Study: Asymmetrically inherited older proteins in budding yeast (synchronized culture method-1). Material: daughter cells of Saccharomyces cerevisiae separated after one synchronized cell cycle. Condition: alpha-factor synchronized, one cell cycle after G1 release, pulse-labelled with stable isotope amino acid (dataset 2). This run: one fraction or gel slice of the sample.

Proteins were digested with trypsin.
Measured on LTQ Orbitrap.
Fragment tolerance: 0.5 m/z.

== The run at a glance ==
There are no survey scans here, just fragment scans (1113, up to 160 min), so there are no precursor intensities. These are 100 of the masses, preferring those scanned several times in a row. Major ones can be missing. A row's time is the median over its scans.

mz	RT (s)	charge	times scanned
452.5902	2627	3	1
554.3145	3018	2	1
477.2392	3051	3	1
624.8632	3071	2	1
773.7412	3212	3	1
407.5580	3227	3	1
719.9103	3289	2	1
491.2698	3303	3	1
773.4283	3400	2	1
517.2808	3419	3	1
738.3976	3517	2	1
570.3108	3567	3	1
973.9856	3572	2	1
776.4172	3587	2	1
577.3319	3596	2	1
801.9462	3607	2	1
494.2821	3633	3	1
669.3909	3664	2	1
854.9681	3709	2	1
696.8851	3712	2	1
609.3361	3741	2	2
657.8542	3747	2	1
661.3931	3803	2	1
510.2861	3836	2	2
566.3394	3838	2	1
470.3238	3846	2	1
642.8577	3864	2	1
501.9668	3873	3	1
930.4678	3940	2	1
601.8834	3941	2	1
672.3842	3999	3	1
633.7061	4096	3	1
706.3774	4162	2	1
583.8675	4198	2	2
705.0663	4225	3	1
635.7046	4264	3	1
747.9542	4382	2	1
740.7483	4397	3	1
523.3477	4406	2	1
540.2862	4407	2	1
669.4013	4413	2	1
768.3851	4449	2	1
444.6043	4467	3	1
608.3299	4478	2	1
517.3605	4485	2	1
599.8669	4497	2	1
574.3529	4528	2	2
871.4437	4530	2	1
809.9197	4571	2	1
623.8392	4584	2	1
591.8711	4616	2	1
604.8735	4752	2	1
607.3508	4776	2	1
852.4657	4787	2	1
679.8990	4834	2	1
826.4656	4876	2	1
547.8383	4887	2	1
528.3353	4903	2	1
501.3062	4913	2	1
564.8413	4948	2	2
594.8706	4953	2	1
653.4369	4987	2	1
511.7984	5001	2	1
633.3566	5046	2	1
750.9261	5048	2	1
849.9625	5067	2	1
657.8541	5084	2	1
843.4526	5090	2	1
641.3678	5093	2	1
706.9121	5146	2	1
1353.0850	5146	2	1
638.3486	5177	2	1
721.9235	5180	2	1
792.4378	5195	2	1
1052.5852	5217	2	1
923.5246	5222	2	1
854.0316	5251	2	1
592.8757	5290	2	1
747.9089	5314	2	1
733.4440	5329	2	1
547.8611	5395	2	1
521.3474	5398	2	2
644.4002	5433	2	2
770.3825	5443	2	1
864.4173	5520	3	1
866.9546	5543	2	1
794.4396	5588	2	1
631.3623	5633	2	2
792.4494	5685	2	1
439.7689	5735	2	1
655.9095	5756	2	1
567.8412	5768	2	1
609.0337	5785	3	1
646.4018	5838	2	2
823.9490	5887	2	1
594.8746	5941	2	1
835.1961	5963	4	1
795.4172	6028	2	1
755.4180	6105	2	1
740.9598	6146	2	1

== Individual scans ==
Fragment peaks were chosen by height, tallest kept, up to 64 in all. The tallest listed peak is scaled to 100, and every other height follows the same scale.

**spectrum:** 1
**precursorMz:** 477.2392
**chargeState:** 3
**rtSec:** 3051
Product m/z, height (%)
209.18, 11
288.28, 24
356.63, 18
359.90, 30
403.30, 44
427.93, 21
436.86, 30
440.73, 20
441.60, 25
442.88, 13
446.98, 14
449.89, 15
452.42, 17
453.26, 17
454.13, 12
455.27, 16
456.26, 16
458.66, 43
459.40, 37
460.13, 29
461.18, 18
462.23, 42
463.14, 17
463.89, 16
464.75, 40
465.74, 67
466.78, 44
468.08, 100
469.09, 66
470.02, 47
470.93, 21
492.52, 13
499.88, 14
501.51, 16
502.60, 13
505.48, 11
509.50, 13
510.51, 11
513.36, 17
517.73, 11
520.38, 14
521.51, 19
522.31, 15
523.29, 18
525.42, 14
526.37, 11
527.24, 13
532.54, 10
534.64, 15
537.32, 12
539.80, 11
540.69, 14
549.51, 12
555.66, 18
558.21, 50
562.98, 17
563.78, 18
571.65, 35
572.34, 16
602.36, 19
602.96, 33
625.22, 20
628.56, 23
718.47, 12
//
Call: AHPTAFSC(cam)GNVIR, near certain
Protein: Translation initiation factor eIF2B subunit beta (GCD7, P32502)
Fragment annotation: 558.21: y5, 403.30: y7++, 571.65: b11++, 436.86: b8++, 359.90: y6++, 460.13: b5-H2O, 288.28: y2, 628.56: b12++, 625.22: b6, 356.63: b7++, 562.98: y10++ or b11-H2O++, 209.18: b2

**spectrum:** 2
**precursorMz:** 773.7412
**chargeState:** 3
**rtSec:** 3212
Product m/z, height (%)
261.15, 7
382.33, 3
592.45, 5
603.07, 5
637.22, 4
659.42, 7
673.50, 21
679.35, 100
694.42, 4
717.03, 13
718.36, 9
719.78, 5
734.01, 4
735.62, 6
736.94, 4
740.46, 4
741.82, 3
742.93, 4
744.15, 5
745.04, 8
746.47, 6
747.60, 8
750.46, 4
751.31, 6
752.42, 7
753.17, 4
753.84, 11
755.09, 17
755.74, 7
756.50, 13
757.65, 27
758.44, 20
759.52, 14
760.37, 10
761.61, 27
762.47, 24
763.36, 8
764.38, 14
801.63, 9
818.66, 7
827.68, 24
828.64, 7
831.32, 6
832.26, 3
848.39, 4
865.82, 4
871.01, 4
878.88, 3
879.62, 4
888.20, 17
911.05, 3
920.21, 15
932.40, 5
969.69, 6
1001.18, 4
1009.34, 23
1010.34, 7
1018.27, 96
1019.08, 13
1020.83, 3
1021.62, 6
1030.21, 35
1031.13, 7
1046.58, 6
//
Call: GNIPVGKPGSGATHNTLGATLDNK, near certain
Protein: NADPH-dependent methylglyoxal reductase GRE2 (GRE2, Q12068)
Fragment annotation: 679.35: y21+++, 1018.27: y21++, 1030.21: b22++, 827.68: y17++, 755.09: y23+++, 920.21: y19++, 717.03: y22+++, 718.36: y7, 801.63: b17++, 745.04: b16++, 261.15: y2, 969.69: y20++, 1046.58: y10, 831.32: y8, 746.47: b8-NH3, 932.40: y9, 750.46: y15++, 694.42: b15++, 832.26: y8 M+1

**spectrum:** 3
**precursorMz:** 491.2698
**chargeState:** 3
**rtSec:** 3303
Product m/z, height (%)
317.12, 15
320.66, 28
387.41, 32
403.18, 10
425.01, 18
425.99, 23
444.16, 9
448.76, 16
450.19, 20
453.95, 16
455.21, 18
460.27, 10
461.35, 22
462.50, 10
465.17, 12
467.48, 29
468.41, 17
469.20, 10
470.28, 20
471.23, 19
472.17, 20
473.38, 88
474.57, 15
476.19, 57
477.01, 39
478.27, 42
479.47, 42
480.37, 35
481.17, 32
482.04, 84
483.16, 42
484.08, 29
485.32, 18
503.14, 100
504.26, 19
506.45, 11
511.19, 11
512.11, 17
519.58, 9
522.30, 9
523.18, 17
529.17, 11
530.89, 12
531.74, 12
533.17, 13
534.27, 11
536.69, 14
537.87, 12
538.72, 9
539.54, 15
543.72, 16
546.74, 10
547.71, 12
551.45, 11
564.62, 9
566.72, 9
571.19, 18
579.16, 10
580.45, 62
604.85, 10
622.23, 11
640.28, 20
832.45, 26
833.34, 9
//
Call: AGALHATPLHWAAR, near certain
Protein: Palmitoyltransferase AKR1 (AKR1, P39010)
Fragment annotation: 503.14: y4, 580.45: y10++, 476.19: y8++, 387.41: y10+++, 832.45: b9, 425.99: y7++, 450.19: b5, 640.28: y5, 504.26: y4 M+1, 317.12: y3, 622.23: b7 or y5-H2O, 833.34: b9 M+1

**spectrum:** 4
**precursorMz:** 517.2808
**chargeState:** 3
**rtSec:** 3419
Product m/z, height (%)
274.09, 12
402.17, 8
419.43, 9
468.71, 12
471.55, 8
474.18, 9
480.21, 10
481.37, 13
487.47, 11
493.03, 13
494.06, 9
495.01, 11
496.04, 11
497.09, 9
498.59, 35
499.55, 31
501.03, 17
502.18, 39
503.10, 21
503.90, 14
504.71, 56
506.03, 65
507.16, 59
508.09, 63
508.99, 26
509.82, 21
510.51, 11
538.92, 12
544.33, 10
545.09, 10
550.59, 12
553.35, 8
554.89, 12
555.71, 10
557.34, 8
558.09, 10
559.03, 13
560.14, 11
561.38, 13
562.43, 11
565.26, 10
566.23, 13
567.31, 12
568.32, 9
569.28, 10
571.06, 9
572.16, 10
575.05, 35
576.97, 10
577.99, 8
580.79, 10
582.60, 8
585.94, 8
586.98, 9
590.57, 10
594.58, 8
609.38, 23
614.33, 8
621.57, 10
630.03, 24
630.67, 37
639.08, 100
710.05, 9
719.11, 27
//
Call: LC(cam)QIVVNNPSLHR, very likely
Protein: AP-2 complex subunit alpha (APL3, P38065)
Fragment annotation: 639.08: y11++, 575.05: y10++, 719.11: y12++, 609.38: y5, 468.71: y8++, 274.09: b2, 419.43: y7++, 614.33: b5, 471.55: b8++, 402.17: b3

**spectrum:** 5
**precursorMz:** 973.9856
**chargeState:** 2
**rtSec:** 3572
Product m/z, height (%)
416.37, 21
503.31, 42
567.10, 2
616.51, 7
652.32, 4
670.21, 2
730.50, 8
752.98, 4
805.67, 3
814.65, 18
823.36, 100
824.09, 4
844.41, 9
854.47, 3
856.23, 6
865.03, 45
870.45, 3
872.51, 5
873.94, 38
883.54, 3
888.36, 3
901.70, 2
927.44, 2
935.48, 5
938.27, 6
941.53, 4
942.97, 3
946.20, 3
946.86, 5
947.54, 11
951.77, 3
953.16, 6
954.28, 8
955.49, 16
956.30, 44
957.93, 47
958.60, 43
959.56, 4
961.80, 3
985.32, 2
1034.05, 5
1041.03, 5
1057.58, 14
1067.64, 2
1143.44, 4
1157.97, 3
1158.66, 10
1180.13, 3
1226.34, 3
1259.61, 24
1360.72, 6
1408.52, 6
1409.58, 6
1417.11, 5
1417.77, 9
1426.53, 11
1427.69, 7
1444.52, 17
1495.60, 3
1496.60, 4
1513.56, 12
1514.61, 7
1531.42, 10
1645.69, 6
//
Call: VTTPMGTTTVNNNISPSGR, near certain
Protein: Transcriptional regulatory protein SIN3 (SIN3, P22579)
Fragment annotation: 823.36: y16++, 865.03: y17-H2O++, 958.60: y9, 503.31: y5, 873.94: y17++, 1259.61: y12, 416.37: y4, 814.65: y16-H2O++, 1444.52: b14, 1057.58: y10, 1158.66: y11, 1417.77: y14, 844.41: y8, 730.50: y7, 616.51: y6, 1360.72: y13, 872.51: b9-H2O, 959.56: y9 M+1, 941.53: y9-NH3

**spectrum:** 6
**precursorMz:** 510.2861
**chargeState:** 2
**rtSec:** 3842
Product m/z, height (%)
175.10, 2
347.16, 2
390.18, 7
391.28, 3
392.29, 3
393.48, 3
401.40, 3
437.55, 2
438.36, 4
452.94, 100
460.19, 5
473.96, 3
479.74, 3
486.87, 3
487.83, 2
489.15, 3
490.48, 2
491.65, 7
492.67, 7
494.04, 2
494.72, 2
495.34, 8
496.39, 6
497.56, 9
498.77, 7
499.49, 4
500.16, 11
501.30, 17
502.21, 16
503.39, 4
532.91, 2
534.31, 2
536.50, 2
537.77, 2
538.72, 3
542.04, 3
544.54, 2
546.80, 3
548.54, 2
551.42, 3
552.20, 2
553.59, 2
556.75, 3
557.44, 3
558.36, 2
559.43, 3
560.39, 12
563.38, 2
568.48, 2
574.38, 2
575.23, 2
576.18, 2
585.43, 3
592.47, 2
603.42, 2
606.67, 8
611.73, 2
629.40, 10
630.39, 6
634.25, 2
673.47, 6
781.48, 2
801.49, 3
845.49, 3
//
Call: AFQIGLSQR, near certain
Protein: Protein BCH1 (BCH1, Q05029)
Fragment annotation: 501.30: parent-H2O++, 560.39: y5, 500.16: b5-NH3, 390.18: y3, 673.47: y6, 630.39: b6, 460.19: b4, 845.49: b8, 801.49: y7, 175.10: y1, 347.16: b3

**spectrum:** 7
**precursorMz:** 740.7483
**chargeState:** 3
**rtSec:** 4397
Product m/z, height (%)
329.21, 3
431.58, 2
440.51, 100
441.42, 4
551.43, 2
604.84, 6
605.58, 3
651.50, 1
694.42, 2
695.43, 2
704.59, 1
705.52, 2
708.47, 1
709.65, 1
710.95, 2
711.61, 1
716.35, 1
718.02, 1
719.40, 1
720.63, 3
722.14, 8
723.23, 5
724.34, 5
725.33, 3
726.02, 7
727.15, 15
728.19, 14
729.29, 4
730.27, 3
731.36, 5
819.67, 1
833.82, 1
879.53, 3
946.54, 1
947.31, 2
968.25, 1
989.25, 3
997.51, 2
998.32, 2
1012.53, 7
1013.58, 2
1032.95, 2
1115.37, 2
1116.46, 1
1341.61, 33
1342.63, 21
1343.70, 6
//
Call: IIMATNRPDTLDPALLRPGR, very likely
Protein: 26S proteasome subunit RPT4 (RPT4, P53549)
Fragment annotation: 440.51: y8++, 1341.61: b12, 1342.63: b12 M+1, 1012.53: b9, 329.21: y3, 694.42: y6-NH3, 997.51: y18++, 1013.58: b9 M+1

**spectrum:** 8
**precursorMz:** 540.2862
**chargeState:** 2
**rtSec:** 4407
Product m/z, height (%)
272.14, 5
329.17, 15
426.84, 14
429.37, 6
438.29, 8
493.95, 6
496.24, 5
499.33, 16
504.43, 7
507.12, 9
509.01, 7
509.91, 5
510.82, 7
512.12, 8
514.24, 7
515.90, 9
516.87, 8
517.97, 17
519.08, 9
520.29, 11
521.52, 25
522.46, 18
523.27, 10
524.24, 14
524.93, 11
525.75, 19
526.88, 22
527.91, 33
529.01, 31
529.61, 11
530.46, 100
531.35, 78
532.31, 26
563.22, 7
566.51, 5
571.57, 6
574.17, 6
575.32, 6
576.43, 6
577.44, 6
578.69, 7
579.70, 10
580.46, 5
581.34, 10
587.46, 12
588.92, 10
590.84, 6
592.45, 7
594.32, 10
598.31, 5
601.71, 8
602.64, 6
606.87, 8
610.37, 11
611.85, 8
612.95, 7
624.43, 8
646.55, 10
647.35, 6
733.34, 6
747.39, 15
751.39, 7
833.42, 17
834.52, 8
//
Call: GFQTFGLGPR, near certain
Protein: Sorting assembly machinery 50 kDa subunit (SAM50, P53969)
Fragment annotation: 499.33: y5, 747.39: y7, 329.17: y3, 581.34: b5, 646.55: y6, 438.29: y8++, 563.22: b5-H2O, 751.39: b7, 733.34: b7-H2O, 272.14: y2

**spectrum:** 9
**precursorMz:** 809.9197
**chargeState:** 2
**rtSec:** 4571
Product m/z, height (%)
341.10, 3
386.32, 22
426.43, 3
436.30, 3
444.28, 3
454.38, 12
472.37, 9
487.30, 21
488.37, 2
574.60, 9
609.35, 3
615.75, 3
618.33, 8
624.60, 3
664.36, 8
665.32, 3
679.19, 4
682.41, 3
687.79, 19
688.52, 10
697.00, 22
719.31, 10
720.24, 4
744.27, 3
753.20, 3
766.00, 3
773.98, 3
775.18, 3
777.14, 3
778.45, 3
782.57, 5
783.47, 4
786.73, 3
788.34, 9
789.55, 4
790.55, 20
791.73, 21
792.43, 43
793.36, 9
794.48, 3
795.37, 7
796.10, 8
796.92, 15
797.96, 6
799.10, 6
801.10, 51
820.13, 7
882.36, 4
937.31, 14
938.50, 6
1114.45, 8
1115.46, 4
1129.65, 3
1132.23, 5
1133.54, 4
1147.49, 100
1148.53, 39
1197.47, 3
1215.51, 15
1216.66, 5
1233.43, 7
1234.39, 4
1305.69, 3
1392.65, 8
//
Call: LLSGTPIMSTMTPNR, near certain
Protein: Nucleolar protein NET1 (NET1, P47035)
Fragment annotation: 1147.49: y10, 801.10: parent-H2O++, 1148.53: y10 M+1, 697.00: y13++, 386.32: y3, 487.30: y4, 687.79: y13-H2O++, 1215.51: b12-H2O, 937.31: y8, 454.38: b5-H2O, 719.31: y6, 472.37: b5, 788.34: y7-H2O, 574.60: y10++, 1114.45: b11-H2O, 618.33: y5, 1392.65: y13, 664.36: b7-H2O, 795.37: b8-H2O, 938.50: y8 M+1, 1216.66: b12-H2O M+1, 882.36: b9-H2O, 1115.46: b11-H2O M+1, 720.24: y6 M+1, 444.28: a5, 682.41: b7, 1129.65: y10-H2O, 1305.69: y12, 665.32: b7-H2O M+1, 488.37: y4 M+1

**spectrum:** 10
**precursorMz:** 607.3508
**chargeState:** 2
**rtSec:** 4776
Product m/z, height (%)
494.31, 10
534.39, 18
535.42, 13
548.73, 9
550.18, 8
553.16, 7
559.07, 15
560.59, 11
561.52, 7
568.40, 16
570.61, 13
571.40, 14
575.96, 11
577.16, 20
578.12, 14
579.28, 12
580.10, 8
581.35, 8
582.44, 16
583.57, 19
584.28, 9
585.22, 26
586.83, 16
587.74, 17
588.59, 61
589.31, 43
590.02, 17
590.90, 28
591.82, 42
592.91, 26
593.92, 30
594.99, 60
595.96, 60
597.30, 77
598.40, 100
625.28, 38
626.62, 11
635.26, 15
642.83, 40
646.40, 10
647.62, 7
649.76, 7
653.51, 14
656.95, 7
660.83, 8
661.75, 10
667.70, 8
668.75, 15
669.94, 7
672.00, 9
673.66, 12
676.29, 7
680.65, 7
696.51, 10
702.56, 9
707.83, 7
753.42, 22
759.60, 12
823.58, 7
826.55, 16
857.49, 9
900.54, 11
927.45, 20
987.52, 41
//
Call: LLSFGAGPNPLK, near certain
Protein: MIOREX complex component 2 (COQ11, Q05892)
Fragment annotation: 598.40: parent-H2O++, 589.31: b6, 987.52: y10, 625.28: y6, 753.42: y8, 568.40: y5, 900.54: y9, 696.51: y7, 494.31: y10++, 646.40: b7, 857.49: b9

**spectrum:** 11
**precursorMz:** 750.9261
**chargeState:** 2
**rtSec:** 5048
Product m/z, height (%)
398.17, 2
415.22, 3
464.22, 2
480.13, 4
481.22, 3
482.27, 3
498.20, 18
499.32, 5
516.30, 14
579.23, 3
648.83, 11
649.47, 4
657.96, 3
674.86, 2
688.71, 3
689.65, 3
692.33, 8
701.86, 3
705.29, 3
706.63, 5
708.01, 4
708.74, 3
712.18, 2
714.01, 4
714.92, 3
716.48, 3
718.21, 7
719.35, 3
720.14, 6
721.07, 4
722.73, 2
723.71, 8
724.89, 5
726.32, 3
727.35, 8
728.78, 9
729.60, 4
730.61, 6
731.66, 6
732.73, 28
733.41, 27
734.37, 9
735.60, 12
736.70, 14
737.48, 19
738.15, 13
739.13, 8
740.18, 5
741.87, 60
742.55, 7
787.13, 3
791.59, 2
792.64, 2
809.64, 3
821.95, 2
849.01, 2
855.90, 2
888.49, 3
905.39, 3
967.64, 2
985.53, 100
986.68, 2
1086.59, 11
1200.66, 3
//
Call: VSNNTPPVLFATLK, near certain
Protein: Actin-related protein 2/3 complex subunit 1 (ARC40, P38328)
Fragment annotation: 985.53: y9, 741.87: parent-H2O++, 498.20: b5-H2O, 516.30: b5, 1086.59: y10, 648.83: y12-H2O++, 888.49: y8, 905.39: b9-NH3, 579.23: y5, 1200.66: y11, 398.17: b4-NH3, 986.68: y9 M+1

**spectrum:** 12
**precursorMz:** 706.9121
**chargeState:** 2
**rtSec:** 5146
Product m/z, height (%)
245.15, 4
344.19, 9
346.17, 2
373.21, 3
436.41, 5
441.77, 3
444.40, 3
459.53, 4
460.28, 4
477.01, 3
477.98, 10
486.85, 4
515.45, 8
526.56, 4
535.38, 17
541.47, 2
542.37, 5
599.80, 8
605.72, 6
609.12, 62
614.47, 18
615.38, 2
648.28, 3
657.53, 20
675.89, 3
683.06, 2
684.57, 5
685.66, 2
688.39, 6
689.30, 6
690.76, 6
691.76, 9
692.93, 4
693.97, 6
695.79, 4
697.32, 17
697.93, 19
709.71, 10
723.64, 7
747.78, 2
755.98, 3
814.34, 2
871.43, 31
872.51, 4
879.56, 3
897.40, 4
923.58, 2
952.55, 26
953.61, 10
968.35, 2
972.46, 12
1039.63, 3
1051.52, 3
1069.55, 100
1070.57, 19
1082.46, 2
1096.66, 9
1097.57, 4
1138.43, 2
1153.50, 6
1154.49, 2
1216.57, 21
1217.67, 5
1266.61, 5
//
Call: VPFPTPTTIGAAIK, near certain
Protein: NADPH--cytochrome P450 reductase (NCP1, P16603)
Fragment annotation: 1069.55: y11, 609.12: y12++, 871.43: y9, 1216.57: y12, 657.53: y13++, 1070.57: y11 M+1, 697.93: parent-H2O++, 535.38: y11++, 972.46: y10, 344.19: b3, 599.80: y12-H2O++, 1153.50: b12, 1217.67: y12 M+1, 1266.61: b13, 872.51: y9 M+1, 486.85: y10++, 1051.52: y11-H2O, 1082.46: b11, 1154.49: b12 M+1

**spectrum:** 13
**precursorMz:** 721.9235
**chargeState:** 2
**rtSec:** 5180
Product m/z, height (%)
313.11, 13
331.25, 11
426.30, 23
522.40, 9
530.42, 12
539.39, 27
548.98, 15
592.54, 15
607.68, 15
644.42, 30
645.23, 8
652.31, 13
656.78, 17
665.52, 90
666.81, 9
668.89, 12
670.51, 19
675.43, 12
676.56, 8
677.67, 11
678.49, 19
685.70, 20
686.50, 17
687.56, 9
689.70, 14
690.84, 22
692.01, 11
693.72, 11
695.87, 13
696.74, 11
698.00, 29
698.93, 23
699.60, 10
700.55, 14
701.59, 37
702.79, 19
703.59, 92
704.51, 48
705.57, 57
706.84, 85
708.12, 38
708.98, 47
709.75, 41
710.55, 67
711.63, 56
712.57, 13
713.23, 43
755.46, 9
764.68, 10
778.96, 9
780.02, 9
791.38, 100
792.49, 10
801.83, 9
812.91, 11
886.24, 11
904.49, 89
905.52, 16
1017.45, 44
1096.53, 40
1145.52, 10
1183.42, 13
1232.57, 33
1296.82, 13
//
Call: IPSQLIFNAQALK, near certain
Protein: Nucleoporin NUP145 (NUP145, P49687)
Fragment annotation: 791.38: y7, 665.52: y12++, 904.49: y8, 1017.45: y9, 713.23: parent-H2O++, 1232.57: y11, 644.42: y6, 539.39: b5, 426.30: b4, 905.52: y8 M+1, 652.31: b6, 313.11: y3-H2O, 1296.82: b12, 1183.42: b11, 530.42: y5, 331.25: y3, 1145.52: y10, 792.49: y7 M+1, 522.40: b5-NH3, 645.23: y6 M+1

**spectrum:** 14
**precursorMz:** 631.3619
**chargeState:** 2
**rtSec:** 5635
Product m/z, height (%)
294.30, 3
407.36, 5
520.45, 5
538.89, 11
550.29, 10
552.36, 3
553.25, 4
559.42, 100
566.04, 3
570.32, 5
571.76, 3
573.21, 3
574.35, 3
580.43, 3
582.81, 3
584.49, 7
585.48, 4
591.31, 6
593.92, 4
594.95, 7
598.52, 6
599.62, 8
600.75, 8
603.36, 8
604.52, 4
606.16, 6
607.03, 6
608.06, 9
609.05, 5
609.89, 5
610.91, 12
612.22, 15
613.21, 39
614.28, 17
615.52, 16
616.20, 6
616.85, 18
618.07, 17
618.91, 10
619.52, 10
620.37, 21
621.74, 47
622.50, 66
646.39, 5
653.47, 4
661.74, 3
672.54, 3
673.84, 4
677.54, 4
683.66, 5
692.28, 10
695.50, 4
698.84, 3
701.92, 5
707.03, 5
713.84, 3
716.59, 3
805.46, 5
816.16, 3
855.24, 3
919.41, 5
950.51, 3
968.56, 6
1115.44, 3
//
Call: GSPTNLTALIFK, near certain
Protein: Protein SGT1 (SGT1, Q08446)
Fragment annotation: 559.42: y10++, 622.50: parent-H2O++, 550.29: y10-H2O++, 692.28: y6, 591.31: y5, 968.56: b10, 805.46: y7, 520.45: y4, 570.32: b6, 407.36: y3, 653.47: b7-H2O, 553.25: b6-NH3, 294.30: y2, 552.36: b6-H2O, 950.51: b10-H2O

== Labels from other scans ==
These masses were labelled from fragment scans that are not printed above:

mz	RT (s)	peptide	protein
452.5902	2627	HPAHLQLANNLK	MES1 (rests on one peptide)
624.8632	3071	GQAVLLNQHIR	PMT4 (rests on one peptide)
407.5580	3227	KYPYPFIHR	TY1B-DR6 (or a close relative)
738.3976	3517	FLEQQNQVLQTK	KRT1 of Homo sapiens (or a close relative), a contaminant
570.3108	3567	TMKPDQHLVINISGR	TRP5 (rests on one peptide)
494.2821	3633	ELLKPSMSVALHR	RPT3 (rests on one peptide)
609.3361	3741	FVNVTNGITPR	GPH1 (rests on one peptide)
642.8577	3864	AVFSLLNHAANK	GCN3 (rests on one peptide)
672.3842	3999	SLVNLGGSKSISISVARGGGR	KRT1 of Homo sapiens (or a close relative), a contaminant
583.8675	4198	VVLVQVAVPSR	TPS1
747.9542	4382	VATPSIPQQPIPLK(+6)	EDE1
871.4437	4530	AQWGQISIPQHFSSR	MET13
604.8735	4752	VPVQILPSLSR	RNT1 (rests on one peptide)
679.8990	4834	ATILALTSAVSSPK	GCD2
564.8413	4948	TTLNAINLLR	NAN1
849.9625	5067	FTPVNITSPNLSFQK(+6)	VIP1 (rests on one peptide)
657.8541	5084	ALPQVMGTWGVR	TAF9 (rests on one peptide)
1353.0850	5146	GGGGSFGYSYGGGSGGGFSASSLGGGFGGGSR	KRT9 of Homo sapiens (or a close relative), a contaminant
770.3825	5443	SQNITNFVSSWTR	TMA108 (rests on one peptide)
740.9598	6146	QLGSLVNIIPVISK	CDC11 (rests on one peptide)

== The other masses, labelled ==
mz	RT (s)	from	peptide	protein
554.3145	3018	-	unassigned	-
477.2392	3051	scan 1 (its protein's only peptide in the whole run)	AHPTAFSC(cam)GNVIR	GCD7 (rests on one peptide)
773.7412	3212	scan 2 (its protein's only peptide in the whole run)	GNIPVGKPGSGATHNTLGATLDNK	GRE2 (rests on one peptide)
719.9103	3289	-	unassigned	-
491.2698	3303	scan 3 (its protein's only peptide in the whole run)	AGALHATPLHWAAR	AKR1 (rests on one peptide)
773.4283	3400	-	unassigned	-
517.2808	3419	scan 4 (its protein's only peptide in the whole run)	LC(cam)QIVVNNPSLHR	APL3 (rests on one peptide)
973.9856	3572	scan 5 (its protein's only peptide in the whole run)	VTTPMGTTTVNNNISPSGR	SIN3 (rests on one peptide)
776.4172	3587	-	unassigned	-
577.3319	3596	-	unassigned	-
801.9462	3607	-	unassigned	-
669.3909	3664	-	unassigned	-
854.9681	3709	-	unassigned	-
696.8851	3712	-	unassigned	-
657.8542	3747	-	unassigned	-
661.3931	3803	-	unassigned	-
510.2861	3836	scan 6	AFQIGLSQR	BCH1
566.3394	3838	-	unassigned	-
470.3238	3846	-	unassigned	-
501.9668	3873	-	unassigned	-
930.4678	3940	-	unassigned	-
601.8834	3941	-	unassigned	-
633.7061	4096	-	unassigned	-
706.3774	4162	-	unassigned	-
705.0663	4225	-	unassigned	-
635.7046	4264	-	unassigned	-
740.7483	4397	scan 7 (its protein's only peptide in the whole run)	IIMATNRPDTLDPALLRPGR	RPT4 (rests on one peptide)
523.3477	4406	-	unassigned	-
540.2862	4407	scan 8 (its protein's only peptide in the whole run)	GFQTFGLGPR	SAM50 (rests on one peptide)
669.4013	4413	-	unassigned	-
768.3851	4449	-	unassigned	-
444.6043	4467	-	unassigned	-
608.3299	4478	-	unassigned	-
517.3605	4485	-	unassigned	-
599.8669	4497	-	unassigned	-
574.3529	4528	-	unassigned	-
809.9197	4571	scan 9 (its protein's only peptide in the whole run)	LLSGTPIMSTMTPNR	NET1 (rests on one peptide)
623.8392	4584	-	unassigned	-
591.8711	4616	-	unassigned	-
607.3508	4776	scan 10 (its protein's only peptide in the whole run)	LLSFGAGPNPLK	COQ11 (rests on one peptide)
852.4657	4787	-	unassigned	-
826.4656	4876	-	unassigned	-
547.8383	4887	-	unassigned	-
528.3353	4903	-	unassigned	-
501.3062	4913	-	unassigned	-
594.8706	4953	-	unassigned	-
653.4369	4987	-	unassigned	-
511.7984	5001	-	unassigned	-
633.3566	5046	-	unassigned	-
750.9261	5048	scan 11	VSNNTPPVLFATLK	ARC40
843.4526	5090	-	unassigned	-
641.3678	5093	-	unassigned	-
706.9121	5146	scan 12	VPFPTPTTIGAAIK	NCP1
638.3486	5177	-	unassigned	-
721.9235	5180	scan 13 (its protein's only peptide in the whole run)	IPSQLIFNAQALK	NUP145 (rests on one peptide)
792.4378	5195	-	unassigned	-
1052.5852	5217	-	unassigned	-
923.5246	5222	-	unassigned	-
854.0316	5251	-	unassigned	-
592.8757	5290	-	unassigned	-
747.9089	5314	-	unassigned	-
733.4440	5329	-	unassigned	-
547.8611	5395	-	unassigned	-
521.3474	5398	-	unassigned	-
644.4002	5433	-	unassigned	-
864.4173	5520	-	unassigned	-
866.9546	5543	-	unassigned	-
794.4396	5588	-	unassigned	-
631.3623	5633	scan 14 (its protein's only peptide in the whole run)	GSPTNLTALIFK	SGT1 (rests on one peptide)
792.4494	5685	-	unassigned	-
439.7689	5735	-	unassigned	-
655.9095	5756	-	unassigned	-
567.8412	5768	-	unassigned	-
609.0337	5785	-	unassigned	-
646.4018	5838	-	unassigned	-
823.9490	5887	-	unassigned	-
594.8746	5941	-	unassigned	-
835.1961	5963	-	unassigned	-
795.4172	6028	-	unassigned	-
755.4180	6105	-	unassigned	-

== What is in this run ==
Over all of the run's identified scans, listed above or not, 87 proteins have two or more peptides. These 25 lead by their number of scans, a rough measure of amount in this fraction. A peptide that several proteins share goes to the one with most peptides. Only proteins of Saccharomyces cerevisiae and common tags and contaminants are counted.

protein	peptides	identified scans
Large ribosomal subunit protein eL19A (RPL19A, P0CX82)	2	16
Small ribosomal subunit protein eS17B (RPS17B, P14127) (or a close relative)	3	15
Enolase 2 (ENO2, P00925)	2	15
Keratin, type II cytoskeletal 1 (KRT1, P04264, Homo sapiens), a common contaminant	12	14
Pyruvate kinase 1 (CDC19, P00549)	3	12
Fatty acid synthase subunit beta (FAS1, P07149)	5	8
Trypsin (P00761, Sus scrofa), a common contaminant	4	8
Keratin, type I cytoskeletal 9 (KRT9, P35527, Homo sapiens), a common contaminant	5	6
Acetyl-CoA carboxylase (ACC1, Q00955)	4	6
Large ribosomal subunit protein uL4A (RPL4A, P10664)	3	6
Keratin, type II cytoskeletal 2 epidermal (KRT2, P35908, Homo sapiens), a common contaminant	5	5
Pyruvate decarboxylase isozyme 1 (PDC1, P06169)	4	5
Large ribosomal subunit protein uL11A (RPL12A, P0CX53)	3	5
NADPH--cytochrome P450 reductase (NCP1, P16603)	3	5
Keratin, type I cytoskeletal 10 (KRT10, P13645, Homo sapiens), a common contaminant	2	5
Transposon Ty1-DR6 Gag-Pol polyprotein (TY1B-DR6, P0C2I3) (or a close relative)	4	4
Fatty acid synthase subunit alpha (FAS2, P19097)	4	4
Putative proline--tRNA ligase YHR020W (YHR020W, P38708)	4	4
Multifunctional protein URA2 (URA2, P07259)	4	4
ATP-dependent RNA helicase DHH1 (DHH1, P39517)	3	4
Non-selective voltage-gated ion channel 1 (POR1, P04840)	3	4
Mitochondrial phosphate carrier protein (MIR1, P23641)	3	4
5-methyltetrahydropteroyltriglutamate--homocysteine methyltransferase (MET6, P05694)	2	4
Small ribosomal subunit protein uS13A (RPS18A, P0CX55)	2	4
Magnesium-activated aldehyde dehydrogenase, cytosolic (ALD6, P54115)	2	4